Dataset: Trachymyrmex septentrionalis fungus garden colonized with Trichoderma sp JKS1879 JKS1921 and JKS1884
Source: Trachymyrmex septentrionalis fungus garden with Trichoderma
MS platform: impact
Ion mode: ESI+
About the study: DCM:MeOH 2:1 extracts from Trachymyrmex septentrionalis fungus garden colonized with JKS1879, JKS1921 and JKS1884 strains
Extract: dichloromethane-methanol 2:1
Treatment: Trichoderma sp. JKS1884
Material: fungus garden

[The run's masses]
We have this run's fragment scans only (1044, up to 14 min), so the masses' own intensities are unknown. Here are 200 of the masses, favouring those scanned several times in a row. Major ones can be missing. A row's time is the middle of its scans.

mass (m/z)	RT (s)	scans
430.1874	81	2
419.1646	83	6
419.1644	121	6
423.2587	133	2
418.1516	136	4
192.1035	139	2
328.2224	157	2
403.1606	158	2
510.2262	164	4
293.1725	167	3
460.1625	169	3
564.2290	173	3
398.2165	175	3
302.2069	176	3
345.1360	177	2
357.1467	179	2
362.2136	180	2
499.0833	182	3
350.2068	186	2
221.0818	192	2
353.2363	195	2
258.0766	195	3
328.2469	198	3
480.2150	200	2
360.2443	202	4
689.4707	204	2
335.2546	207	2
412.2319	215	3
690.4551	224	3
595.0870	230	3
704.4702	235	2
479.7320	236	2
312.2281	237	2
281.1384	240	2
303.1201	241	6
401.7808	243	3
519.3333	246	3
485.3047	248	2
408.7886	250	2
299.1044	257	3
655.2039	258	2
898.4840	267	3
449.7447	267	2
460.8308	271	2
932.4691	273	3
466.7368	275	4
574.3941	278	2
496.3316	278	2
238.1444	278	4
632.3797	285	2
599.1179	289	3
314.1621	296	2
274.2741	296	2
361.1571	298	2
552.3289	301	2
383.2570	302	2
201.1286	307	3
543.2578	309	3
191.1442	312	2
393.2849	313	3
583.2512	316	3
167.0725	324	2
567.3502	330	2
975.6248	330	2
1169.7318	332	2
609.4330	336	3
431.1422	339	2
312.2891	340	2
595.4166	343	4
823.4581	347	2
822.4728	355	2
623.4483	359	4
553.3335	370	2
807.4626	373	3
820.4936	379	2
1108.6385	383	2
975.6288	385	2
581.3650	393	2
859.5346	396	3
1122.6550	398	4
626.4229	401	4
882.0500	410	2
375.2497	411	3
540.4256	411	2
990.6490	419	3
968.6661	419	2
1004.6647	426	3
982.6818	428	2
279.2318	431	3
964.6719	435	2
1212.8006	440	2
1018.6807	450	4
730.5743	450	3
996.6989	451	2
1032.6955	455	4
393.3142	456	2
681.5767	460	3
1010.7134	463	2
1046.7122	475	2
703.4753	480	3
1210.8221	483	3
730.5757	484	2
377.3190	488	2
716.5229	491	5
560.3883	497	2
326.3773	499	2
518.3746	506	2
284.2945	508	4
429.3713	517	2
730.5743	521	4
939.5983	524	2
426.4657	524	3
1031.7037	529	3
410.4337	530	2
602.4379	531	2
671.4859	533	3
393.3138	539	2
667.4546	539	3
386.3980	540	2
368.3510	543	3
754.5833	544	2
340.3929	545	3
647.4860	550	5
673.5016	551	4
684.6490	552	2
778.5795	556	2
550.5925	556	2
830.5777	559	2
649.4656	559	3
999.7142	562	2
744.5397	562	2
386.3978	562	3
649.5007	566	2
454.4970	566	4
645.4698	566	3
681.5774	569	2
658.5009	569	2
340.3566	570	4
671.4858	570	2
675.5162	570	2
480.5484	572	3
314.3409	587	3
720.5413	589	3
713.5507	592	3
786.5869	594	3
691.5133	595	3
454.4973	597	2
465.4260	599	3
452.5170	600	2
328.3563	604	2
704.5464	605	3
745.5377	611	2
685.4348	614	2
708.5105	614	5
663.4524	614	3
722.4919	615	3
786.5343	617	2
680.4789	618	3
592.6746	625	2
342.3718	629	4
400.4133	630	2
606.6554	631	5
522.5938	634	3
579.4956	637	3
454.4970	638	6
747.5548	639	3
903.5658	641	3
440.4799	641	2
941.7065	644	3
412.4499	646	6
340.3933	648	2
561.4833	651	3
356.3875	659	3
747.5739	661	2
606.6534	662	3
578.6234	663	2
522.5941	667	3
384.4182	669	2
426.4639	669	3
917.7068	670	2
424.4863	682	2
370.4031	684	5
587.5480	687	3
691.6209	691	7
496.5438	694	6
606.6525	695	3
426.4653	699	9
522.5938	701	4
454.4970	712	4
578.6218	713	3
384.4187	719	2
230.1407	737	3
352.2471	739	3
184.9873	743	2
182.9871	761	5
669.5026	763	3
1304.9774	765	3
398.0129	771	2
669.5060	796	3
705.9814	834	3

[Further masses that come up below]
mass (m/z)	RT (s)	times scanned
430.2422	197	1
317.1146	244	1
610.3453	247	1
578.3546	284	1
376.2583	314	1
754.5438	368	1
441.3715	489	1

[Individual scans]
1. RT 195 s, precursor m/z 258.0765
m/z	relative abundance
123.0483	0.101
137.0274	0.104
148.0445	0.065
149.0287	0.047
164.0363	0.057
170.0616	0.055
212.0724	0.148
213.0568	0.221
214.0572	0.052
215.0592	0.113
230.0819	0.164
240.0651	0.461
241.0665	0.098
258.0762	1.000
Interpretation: C14H12NO4+; most likely C14H11NO4 as [M+H]+. No structure assigned.
Chance of each structure for C14H11NO4 [M+H]+: 0.15 Clitocybin A, O=C1c2cc(O)cc(O)c2CN1c1ccc(O)cc1; 0.85 other
Peak assignments: 258.0762 = C14H12NO4+ precursor; 240.0651 = C14H10NO3+; 230.0819 = C13H12NO3+; 215.0592 = C12H9NO3+•; 213.0568 = C13H9O3+; 212.0724 = C13H10NO2+; 170.0616 = C11H8NO+; 164.0363 = C8H6NO3+

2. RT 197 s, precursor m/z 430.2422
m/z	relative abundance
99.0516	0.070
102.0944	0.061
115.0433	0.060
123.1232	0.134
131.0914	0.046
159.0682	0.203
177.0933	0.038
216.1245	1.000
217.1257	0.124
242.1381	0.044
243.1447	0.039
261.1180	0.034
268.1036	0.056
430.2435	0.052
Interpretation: Tentatively COC(=O)CCC(=O)OCCN1C(C)(C)CC(OC(=O)CCC(=O)OC)CC1(C)C (C21H35NO8, [M+H]+).
Chance of each structure for C21H35NO8 [M+H]+: 0.62 COC(=O)CCC(=O)OCCN1C(C)(C)CC(OC(=O)CCC(=O)OC)CC1(C)C; 0.38 other
Peak assignments: 430.2435 = C21H36NO8+ precursor; 268.1036 = C9H18NO8+; 242.1381 = C12H20NO4+; 216.1245 = C10H18NO4+; 159.0682 = C10H9NO+•

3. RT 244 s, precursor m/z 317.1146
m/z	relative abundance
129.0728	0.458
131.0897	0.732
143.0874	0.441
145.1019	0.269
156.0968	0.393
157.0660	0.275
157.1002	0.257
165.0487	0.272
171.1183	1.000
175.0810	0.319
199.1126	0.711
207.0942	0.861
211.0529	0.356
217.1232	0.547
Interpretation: Tentatively Heptelidic acid chlorohydrin, CC(C)C1CCC(O)(CCl)C2C(=O)OCC(C(=O)O)=CC12 (C15H21ClO5, [M+H]+). Likely class: Prenol lipids.
Chance of each structure for C15H21ClO5 [M+H]+: 0.58 Heptelidic acid chlorohydrin, CC(C)C1CCC(O)(CCl)C2C(=O)OCC(C(=O)O)=CC12; 0.06 Rhinomilisin I, CC(C(=O)O)C1CCC(O)(CCl)C2CCC(C(=O)O)=CC12; 0.36 other
Peak assignments: 217.1232 = C14H17O2+; 211.0529 = C11H12ClO2+; 207.0942 = C13H16Cl+; 199.1126 = C14H15O+; 171.1183 = C13H15+; 165.0487 = C10H10Cl+; 157.0660 = C11H9O+; 145.1019 = C11H13+; 143.0874 = C11H11+

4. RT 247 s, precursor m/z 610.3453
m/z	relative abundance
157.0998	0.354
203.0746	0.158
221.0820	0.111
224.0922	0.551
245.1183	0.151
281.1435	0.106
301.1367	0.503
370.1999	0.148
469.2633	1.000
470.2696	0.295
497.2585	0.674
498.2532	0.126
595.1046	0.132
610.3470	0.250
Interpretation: Likely CC(CC1OC(=O)CCNC(=O)C(C)N(C)C(=O)C(C(C)C)N(C)C(=O)C(C(C)C)NC(=O)C2CCCN2C1=O)C(=O)O or a close isomer (C29H47N5O9, [M+H]+). Likely class: Peptidomimetics.
Chance of each structure for C29H47N5O9 [M+H]+: 0.32 CC(CC1OC(=O)CCNC(=O)C(C)N(C)C(=O)C(C(C)C)N(C)C(=O)C(C(C)C)NC(=O)C2CCCN2C1=O)C(=O)O; 0.68 other
Peak assignments: 610.3470 = C29H48N5O9+ precursor; 497.2585 = C27H35N3O6+•; 370.1999 = C17H28N3O6+; 245.1183 = C15H17O3+; 224.0922 = C11H14NO4+; 203.0746 = C15H9N+•

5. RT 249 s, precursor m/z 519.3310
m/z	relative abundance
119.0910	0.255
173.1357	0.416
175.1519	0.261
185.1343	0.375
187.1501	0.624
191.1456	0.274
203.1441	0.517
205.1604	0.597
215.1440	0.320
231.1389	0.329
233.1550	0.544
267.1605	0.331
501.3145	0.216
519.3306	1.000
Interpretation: C30H47O7+; most likely C30H46O7 as [M+H]+. No structure assigned.
Peak assignments: 519.3306 = C30H47O7+ precursor; 267.1605 = C15H23O4+; 233.1550 = C15H21O2+; 231.1389 = C15H19O2+; 215.1440 = C15H19O+; 205.1604 = C14H21O+; 203.1441 = C14H19O+; 187.1501 = C14H19+; 185.1343 = C14H17+

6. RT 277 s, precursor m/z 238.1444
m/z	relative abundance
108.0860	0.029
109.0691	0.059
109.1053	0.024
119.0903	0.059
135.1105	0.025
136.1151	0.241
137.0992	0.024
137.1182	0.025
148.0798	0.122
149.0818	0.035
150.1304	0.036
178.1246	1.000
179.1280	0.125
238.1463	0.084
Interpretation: C13H20NO3+; most likely C13H19NO3 as [M+H]+. No structure assigned. This scan alone may not settle the call.
Peak assignments: 238.1463 = C13H20NO3+ precursor; 178.1246 = C11H16NO+

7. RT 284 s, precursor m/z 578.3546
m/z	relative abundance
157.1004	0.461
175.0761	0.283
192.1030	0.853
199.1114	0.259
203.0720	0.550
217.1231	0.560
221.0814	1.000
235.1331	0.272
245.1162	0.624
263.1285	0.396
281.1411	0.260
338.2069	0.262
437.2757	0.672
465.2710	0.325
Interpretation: Tentatively destruxin A, C=CCC1OC(=O)CCNC(=O)C(C)N(C)C(=O)C(C(C)C)N(C)C(=O)C(C(C)CC)NC(=O)C2CCCN2C1=O or a related isomer (C29H47N5O7, [M+H]+). Likely class: Peptidomimetics.
Peak assignments: 465.2710 = C23H37N4O6+; 437.2757 = C22H37N4O5+; 245.1162 = C10H17N2O5+; 235.1331 = C14H19O3+; 221.0814 = C12H13O4+; 217.1231 = C14H17O2+; 203.0720 = C12H11O3+; 192.1030 = C11H14NO2+; 175.0761 = C11H11O2+

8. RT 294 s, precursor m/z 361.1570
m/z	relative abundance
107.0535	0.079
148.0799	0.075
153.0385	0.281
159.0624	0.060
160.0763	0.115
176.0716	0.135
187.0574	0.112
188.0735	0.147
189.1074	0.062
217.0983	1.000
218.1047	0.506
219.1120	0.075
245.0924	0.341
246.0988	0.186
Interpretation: C19H24N2O3S, [M+H]+: Fusaperazine E or an isomer (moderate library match). CSC1C(=O)N(C)C(=Cc2ccc(OCC=C(C)C)cc2)C(=O)N1C. Class: Carboxylic acids and derivatives.
Peak assignments: 245.0924 = C13H13N2O3+; 218.1047 = C12H14N2O2+•; 217.0983 = C12H13N2O2+; 189.1074 = C8H17N2OS+; 188.0735 = C8H14NO2S+; 187.0574 = C12H11S+; 176.0716 = C10H10NO2+; 160.0763 = C10H10NO+; 153.0385 = C8H9OS+; 148.0799 = C6H14NOS+; 107.0535 = C4H11OS+

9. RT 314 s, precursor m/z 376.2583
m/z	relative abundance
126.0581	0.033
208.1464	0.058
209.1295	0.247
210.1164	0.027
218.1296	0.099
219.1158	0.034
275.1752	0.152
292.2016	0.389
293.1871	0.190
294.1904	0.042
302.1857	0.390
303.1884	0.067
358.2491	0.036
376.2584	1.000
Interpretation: [M+H]+ of C21H33N3O3, probably CC(C)(C)C(=O)Nc1cc(NC(=O)C(C)(C)C)cc(NC(=O)C(C)(C)C)c1. Likely class: Benzene and substituted derivatives.
Chance of each structure for C21H33N3O3 [M+H]+: 0.71 CC(C)(C)C(=O)Nc1cc(NC(=O)C(C)(C)C)cc(NC(=O)C(C)(C)C)c1; 0.29 other
Peak assignments: 376.2584 = C21H34N3O3+ precursor; 358.2491 = C21H32N3O2+; 302.1857 = C17H24N3O2+; 293.1871 = C16H25N2O3+; 292.2016 = C16H26N3O2+ (piece *Nc1cc(NC(=O)C(C)(C)C)cc(NC(=O)C(C)(C)C)c1); 275.1752 = C16H23N2O2+ (piece *c1cc(NC(=O)C(C)(C)C)cc(NC(=O)C(C)(C)C)c1); 219.1158 = C12H15N2O2+; 218.1296 = C12H16N3O+; 209.1295 = C11H17N2O2+; 208.1464 = C11H18N3O+

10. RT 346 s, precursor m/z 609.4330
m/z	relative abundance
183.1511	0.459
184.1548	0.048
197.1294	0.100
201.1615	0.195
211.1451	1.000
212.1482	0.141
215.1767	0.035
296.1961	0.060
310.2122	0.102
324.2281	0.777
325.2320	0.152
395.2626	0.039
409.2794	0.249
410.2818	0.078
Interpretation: C31H57N6O6+; most likely C31H56N6O6 as [M+H]+. No structure assigned.
Chance of each structure for C31H56N6O6 [M+H]+: 0.13 CCC(C)C(NC(=O)C1CCCN1)C(=O)NC(CC(C)C)C(=O)NC(C)(C)C(=O)N1CCCC1C(=O)NC(CO)C(C)C; 0.87 other
Peak assignments: 409.2794 = C16H37N6O6+; 211.1451 = C11H19N2O2+; 201.1615 = C10H21N2O2+; 197.1294 = C10H17N2O2+; 183.1511 = C10H19N2O+

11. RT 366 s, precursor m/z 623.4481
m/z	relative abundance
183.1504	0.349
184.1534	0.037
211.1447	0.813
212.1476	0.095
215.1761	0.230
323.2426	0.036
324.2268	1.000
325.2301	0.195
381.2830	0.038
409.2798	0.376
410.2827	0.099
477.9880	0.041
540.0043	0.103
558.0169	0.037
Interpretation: Tentatively CCC(C)C(NC(=O)C1CCCN1)C(=O)NC(CC(C)C)C(=O)NC(C)(C)C(=O)N1CCCC1C(=O)NC(CO)CC(C)C or a related isomer (C32H58N6O6, [M+H]+). Likely class: Polypeptides.
Chance of each structure for C32H58N6O6 [M+H]+: 0.17 CCC(C)C(NC(=O)C1CCCN1)C(=O)NC(CC(C)C)C(=O)NC(C)(C)C(=O)N1CCCC1C(=O)NC(CO)CC(C)C; 0.03 CC(C)CC(CO)NC(=O)C1CCCN1C(=O)C(C)(C)NC(=O)C(CC(C)C)NC(=O)C1CCCN1C(=O)C(N)CC(C)C (in silico); 0.80 other
Peak assignments: 409.2798 = C16H37N6O6+; 324.2268 = C12H30N5O5+; 215.1761 = C11H23N2O2+; 211.1447 = C11H19N2O2+; 183.1504 = C10H19N2O+

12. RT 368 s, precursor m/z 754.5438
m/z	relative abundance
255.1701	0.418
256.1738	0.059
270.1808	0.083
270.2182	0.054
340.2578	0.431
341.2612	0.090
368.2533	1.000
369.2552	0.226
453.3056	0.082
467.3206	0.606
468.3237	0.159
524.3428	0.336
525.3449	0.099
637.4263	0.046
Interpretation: Tentatively Hypocrin NPDG C, CCCCCCCC(=O)NC(C)(C)C(=O)NCC(=O)NC(CC(C)C)C(=O)NC(C)(C)C(=O)NCC(=O)NC(C(=O)NC(CO)CC(C)C)C(C)CC or a related isomer (C38H71N7O8, [M+H]+). Likely class: Polypeptides.
Peak assignments: 524.3428 = C21H46N7O8+; 467.3206 = C19H43N6O7+; 453.3056 = C18H41N6O7+; 368.2533 = C14H34N5O6+; 340.2578 = C13H34N5O5+; 270.2182 = C14H28N3O2+

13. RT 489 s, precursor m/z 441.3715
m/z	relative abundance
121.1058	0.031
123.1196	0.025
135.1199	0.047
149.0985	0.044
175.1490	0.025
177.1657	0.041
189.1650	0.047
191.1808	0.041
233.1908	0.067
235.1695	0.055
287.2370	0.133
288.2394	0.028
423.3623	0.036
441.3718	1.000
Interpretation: [M+H]+ of C30H48O2, probably 11-oxo-alpha-amyrin, CC1CCC2(C)CCC3(C)C(=CC(=O)C4C5(C)CCC(O)C(C)(C)C5CCC43C)C2C1C. Likely class: Prenol lipids.
Chance of each structure for C30H48O2 [M+H]+: 0.73 11-oxo-alpha-amyrin, CC1CCC2(C)CCC3(C)C(=CC(=O)C4C5(C)CCC(O)C(C)(C)C5CCC43C)C2C1C; 0.16 11-oxo-beta-amyrin, CC1(C)CCC2(C)CCC3(C)C(=CC(=O)C4C5(C)CCC(O)C(C)(C)C5CCC43C)C2C1; 0.11 other
Peak assignments: 441.3718 = C30H49O2+ precursor; 423.3623 = C30H47O+; 287.2370 = C20H31O+; 235.1695 = C15H23O2+; 233.1908 = C16H25O+; 191.1808 = C14H23+; 189.1650 = C14H21+; 177.1657 = C13H21+; 175.1490 = C13H19+

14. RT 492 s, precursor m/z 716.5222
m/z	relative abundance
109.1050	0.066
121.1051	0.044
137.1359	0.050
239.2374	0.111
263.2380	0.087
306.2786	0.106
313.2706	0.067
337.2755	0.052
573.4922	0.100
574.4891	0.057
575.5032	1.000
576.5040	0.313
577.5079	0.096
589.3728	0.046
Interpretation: Lipid: PE 34:2 (C39H74NO8P, [M+H]+). Sum composition; the individual chains are not resolved.
Peak assignments: 575.5032 = C37H67O4+; 574.4891 = C36H64NO4+; 573.4922 = C37H65O4+; 337.2755 = C21H37O3+; 306.2786 = C20H36NO+; 263.2380 = C18H31O+; 239.2374 = C16H31O+

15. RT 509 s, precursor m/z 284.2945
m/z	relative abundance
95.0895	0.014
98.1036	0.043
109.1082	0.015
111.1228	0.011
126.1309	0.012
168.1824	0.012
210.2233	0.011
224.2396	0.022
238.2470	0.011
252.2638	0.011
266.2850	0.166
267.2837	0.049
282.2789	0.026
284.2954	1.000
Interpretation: C18H38NO+; most likely C18H37NO as [M+H]+. No structure assigned.
Peak assignments: 284.2954 = C18H38NO+ precursor; 266.2850 = C18H36N+; 224.2396 = C15H30N+; 210.2233 = C14H28N+

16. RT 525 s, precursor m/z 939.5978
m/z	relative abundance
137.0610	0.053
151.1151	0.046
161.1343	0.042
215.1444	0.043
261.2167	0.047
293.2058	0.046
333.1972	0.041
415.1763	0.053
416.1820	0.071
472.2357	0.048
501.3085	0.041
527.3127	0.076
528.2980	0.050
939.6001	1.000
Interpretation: Tentatively CC(C)(C)c1cc(CCC(=O)OCC(CO)(COC(=O)CCc2cc(C(C)(C)C)c(O)c(C(C)(C)C)c2)COC(=O)CCc2cc(C(C)(C)C)c(O)c(C(C)(C)C)c2)cc(C(C)(C)C)c1O (C56H84O10, [M+Na]+). This ion alone may not settle the call.
Peak assignments: 939.6001 = C56H84NaO10+ precursor; 528.2980 = C27H44O10+•; 527.3127 = C33H44NaO4+; 472.2357 = C23H36O10+•; 215.1444 = C15H19O+; 161.1343 = C12H17+; 137.0610 = C8H9O2+

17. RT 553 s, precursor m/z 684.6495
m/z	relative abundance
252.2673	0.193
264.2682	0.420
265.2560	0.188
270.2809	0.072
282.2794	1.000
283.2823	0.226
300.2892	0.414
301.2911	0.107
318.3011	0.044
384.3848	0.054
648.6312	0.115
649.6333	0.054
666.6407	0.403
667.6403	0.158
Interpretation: Tentatively the lipid Cer 42:0;O4 (C42H85NO5, [M+H]+).
Peak assignments: 666.6407 = C42H84NO4+; 648.6312 = C42H82NO3+; 384.3848 = C24H50NO2+; 318.3011 = C18H40NO3+; 300.2892 = C18H38NO2+; 282.2794 = C18H36NO+; 270.2809 = C17H36NO+; 265.2560 = C18H33O+; 264.2682 = C18H34N+

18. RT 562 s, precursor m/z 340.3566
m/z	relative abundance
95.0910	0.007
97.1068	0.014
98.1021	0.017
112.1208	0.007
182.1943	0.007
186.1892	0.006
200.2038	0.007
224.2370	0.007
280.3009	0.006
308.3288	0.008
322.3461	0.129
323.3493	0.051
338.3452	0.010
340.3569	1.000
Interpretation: C22H46NO+; most likely C22H45NO as [M+H]+. No structure assigned.
Chance of each structure for C22H45NO [M+H]+: 0.28 2-[[(Z)-icos-11-enyl]amino]ethanol, CCCCCCCCC=CCCCCCCCCCCNCCO; 0.06 3-(nonadec-1-enylamino)propan-1-ol, CCCCCCCCCCCCCCCCCC=CNCCCO; 0.03 CCCCCCCCCCCCCCCCC1CCC(O)C(C)N1 (in silico); 0.63 other
Peak assignments: 340.3569 = C22H46NO+ precursor; 322.3461 = C22H44N+; 280.3009 = C19H38N+; 224.2370 = C15H30N+

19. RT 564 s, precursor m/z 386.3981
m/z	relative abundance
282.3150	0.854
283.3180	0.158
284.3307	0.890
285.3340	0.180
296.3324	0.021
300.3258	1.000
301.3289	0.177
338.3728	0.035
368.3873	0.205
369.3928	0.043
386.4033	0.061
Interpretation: C24H52NO2+; most likely C24H51NO2 as [M+H]+. No structure assigned.
Peak assignments: 386.4033 = C24H52NO2+ precursor; 300.3258 = C19H42NO+; 284.3307 = C19H42N+; 282.3150 = C19H40N+

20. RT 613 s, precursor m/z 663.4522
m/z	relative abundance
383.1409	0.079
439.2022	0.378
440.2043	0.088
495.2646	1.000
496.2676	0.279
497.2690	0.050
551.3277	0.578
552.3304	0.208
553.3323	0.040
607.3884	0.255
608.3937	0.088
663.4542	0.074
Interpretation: Tris(2,4-di-tert-butylphenyl)phosphate, C42H63O4P, [M+H]+, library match (level 2). SMILES CC(C)(C)c1ccc(OP(=O)(Oc2ccc(C(C)(C)C)cc2C(C)(C)C)Oc2ccc(C(C)(C)C)cc2C(C)(C)C)c(C(C)(C)C)c1. (Organic acids and derivatives > Organic phosphoric acids and derivatives).
Peak assignments: 663.4542 = C42H64O4P+ precursor; 551.3277 = C34H48O4P+; 495.2646 = C30H40O4P+; 439.2022 = C26H32O4P+; 383.1409 = C22H24O4P+

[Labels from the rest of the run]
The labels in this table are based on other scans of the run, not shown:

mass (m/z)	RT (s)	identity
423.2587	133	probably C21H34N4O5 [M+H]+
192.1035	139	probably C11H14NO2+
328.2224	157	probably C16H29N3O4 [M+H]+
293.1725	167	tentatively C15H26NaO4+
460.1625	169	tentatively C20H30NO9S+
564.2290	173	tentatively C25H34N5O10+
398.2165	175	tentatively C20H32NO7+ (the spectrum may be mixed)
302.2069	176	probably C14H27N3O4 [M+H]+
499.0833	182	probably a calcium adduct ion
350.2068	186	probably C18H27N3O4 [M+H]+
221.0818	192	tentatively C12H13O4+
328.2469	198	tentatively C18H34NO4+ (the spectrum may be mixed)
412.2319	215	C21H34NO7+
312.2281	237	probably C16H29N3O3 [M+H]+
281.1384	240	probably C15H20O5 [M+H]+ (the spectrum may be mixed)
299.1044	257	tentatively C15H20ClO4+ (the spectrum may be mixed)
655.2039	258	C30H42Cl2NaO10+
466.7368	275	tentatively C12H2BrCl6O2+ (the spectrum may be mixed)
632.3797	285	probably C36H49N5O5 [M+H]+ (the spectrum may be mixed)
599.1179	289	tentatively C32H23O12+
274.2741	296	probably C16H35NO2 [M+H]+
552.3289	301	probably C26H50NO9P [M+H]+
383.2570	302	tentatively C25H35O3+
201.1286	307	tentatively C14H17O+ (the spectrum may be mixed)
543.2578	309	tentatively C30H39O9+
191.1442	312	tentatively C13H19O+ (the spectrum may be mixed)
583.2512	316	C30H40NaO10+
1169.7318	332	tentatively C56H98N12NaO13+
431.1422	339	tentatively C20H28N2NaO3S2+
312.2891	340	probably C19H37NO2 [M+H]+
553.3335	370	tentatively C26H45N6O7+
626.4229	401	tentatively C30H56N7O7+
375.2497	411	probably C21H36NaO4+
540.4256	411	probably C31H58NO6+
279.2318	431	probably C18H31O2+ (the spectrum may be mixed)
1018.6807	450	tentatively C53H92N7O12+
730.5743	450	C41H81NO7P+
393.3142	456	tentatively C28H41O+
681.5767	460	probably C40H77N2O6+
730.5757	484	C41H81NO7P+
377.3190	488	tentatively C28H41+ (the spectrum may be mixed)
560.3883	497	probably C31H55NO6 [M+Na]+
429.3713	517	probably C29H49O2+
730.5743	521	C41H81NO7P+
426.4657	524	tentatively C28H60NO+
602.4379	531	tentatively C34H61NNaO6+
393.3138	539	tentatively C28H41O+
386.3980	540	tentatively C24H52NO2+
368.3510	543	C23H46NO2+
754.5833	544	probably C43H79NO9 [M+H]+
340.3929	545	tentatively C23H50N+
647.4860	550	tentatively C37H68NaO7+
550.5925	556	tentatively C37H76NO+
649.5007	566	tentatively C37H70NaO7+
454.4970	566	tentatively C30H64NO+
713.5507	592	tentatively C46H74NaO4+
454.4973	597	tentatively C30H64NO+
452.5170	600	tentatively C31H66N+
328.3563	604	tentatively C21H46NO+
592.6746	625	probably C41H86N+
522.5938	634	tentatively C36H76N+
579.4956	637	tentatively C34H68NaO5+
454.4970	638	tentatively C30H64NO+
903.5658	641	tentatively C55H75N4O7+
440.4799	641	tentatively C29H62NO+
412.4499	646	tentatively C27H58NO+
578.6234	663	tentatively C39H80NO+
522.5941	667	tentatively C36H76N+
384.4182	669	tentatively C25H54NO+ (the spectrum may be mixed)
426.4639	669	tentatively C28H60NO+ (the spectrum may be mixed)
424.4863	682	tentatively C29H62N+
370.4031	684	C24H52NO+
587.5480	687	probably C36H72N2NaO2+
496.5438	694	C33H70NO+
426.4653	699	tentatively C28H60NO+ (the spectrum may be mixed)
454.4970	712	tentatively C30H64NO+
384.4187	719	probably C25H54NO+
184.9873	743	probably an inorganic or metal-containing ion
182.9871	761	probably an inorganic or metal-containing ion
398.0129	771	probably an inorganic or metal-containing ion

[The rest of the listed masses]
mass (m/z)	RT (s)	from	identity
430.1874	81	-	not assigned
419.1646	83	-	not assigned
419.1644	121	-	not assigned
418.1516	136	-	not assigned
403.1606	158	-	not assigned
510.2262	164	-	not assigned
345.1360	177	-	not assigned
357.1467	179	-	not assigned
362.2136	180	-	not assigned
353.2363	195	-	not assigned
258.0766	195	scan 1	probably C14H11NO4 [M+H]+
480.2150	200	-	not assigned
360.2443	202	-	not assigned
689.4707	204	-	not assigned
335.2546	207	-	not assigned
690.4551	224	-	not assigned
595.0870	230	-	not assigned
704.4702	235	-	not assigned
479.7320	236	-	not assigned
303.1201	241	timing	probably [M+Na]+ of the molecule that gives 281.1384 (C15H20O5)
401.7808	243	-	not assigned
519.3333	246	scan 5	probably C30H46O7 [M+H]+
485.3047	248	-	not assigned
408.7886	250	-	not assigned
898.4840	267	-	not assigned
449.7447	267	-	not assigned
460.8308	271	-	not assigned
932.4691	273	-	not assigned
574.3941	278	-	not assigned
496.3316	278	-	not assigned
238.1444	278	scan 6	probably C13H19NO3 [M+H]+
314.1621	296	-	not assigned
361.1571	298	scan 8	tentatively Fusaperazine E or an isomer, C19H24N2O3S [M+H]+
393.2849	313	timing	probably [M+NH4]+ of the molecule that gives 376.2583 (C21H33N3O3), usually a lab contaminant
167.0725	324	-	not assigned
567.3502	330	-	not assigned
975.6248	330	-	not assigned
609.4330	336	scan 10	probably C31H56N6O6 [M+H]+
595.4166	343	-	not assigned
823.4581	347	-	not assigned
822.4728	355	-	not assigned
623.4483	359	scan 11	tentatively CCC(C)C(NC(=O)C1CCCN1)C(=O)NC(CC(C)C)C(=O)NC(C)(C)C(=O)N1CCCC1C(=O)NC(CO)CC(C)C or an isomer, C32H58N6O6 [M+H]+
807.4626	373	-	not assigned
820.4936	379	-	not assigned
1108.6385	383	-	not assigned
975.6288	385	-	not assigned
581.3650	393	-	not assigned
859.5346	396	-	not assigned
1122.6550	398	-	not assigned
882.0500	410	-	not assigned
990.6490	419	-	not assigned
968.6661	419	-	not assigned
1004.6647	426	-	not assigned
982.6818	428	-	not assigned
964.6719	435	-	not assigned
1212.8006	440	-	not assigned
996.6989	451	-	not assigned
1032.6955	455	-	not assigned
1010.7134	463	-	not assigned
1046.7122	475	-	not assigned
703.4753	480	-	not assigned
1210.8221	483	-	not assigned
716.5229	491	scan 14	PE 34:2, C39H74NO8P [M+H]+
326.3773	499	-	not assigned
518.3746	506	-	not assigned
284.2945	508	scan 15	probably C18H37NO [M+H]+
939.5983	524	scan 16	tentatively CC(C)(C)c1cc(CCC(=O)OCC(CO)(COC(=O)CCc2cc(C(C)(C)C)c(O)c(C(C)(C)C)c2)COC(=O)CCc2cc(C(C)(C)C)c(O)c(C(C)(C)C)c2)cc(C(C)(C)C)c1O, C56H84O10 [M+Na]+, usually a lab contaminant
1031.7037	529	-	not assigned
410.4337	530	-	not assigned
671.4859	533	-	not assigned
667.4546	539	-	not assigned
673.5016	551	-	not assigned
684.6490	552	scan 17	tentatively Cer 42:0;O4, C42H85NO5 [M+H]+
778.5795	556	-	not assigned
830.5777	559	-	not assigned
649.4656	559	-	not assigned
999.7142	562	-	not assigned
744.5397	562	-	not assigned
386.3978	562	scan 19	probably C24H51NO2 [M+H]+
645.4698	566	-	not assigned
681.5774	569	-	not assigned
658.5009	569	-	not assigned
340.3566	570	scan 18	probably C22H45NO [M+H]+
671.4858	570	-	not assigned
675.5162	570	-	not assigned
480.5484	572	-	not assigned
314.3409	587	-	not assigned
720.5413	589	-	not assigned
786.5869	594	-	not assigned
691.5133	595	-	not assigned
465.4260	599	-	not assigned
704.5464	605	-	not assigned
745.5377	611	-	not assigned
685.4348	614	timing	probably [M+Na]+ of the molecule that gives 663.4524 (putatively Tris(2,4-di-tert-butylphenyl)phosphate), usually a lab contaminant
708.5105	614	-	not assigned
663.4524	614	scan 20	putatively Tris(2,4-di-tert-butylphenyl)phosphate, C42H63O4P [M+H]+, usually a lab contaminant
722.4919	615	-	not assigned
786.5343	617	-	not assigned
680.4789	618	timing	probably [M+NH4]+ of the molecule that gives 663.4524 (putatively Tris(2,4-di-tert-butylphenyl)phosphate), usually a lab contaminant
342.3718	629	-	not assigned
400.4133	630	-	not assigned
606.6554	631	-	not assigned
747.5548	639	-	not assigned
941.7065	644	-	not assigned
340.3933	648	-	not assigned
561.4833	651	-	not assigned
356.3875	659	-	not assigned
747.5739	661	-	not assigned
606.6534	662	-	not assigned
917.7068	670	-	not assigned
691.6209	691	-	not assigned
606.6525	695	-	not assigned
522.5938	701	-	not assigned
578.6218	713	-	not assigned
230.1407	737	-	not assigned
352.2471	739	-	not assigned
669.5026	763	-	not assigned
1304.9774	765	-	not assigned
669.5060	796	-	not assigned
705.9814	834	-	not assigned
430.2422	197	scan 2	tentatively COC(=O)CCC(=O)OCCN1C(C)(C)CC(OC(=O)CCC(=O)OC)CC1(C)C, C21H35NO8 [M+H]+, usually a lab contaminant
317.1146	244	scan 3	tentatively Heptelidic acid chlorohydrin, C15H21ClO5 [M+H]+
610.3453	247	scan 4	likely CC(CC1OC(=O)CCNC(=O)C(C)N(C)C(=O)C(C(C)C)N(C)C(=O)C(C(C)C)NC(=O)C2CCCN2C1=O)C(=O)O or an isomer, C29H47N5O9 [M+H]+
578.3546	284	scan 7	tentatively destruxin A or an isomer, C29H47N5O7 [M+H]+
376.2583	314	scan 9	likely CC(C)(C)C(=O)Nc1cc(NC(=O)C(C)(C)C)cc(NC(=O)C(C)(C)C)c1, C21H33N3O3 [M+H]+, usually a lab contaminant
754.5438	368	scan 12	tentatively Hypocrin NPDG C or an isomer, C38H71N7O8 [M+H]+
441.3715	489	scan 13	likely 11-oxo-alpha-amyrin, C30H48O2 [M+H]+

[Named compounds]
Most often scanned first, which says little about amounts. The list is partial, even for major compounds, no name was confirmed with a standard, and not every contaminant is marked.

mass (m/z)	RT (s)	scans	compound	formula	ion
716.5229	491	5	PE 34:2	C39H74NO8P	[M+H]+
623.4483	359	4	tentatively CCC(C)C(NC(=O)C1CCCN1)C(=O)NC(CC(C)C)C(=O)NC(C)(C)C(=O)N1CCCC1C(=O)NC(CO)CC(C)C or an isomer	C32H58N6O6	[M+H]+
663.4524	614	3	putatively Tris(2,4-di-tert-butylphenyl)phosphate, usually a lab contaminant	C42H63O4P	[M+H]+
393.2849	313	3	likely CC(C)(C)C(=O)Nc1cc(NC(=O)C(C)(C)C)cc(NC(=O)C(C)(C)C)c1, usually a lab contaminant	C21H33N3O3	probably [M+NH4]+
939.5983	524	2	tentatively CC(C)(C)c1cc(CCC(=O)OCC(CO)(COC(=O)CCc2cc(C(C)(C)C)c(O)c(C(C)(C)C)c2)COC(=O)CCc2cc(C(C)(C)C)c(O)c(C(C)(C)C)c2)cc(C(C)(C)C)c1O, usually a lab contaminant	C56H84O10	[M+Na]+
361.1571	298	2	tentatively Fusaperazine E or an isomer	C19H24N2O3S	[M+H]+
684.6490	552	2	tentatively Cer 42:0;O4	C42H85NO5	[M+H]+
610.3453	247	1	likely CC(CC1OC(=O)CCNC(=O)C(C)N(C)C(=O)C(C(C)C)N(C)C(=O)C(C(C)C)NC(=O)C2CCCN2C1=O)C(=O)O or an isomer	C29H47N5O9	[M+H]+
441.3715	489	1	likely 11-oxo-alpha-amyrin	C30H48O2	[M+H]+
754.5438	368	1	tentatively Hypocrin NPDG C or an isomer	C38H71N7O8	[M+H]+
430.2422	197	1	tentatively COC(=O)CCC(=O)OCCN1C(C)(C)CC(OC(=O)CCC(=O)OC)CC1(C)C, usually a lab contaminant	C21H35NO8	[M+H]+
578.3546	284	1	tentatively destruxin A or an isomer	C29H47N5O7	[M+H]+
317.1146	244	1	tentatively Heptelidic acid chlorohydrin	C15H21ClO5	[M+H]+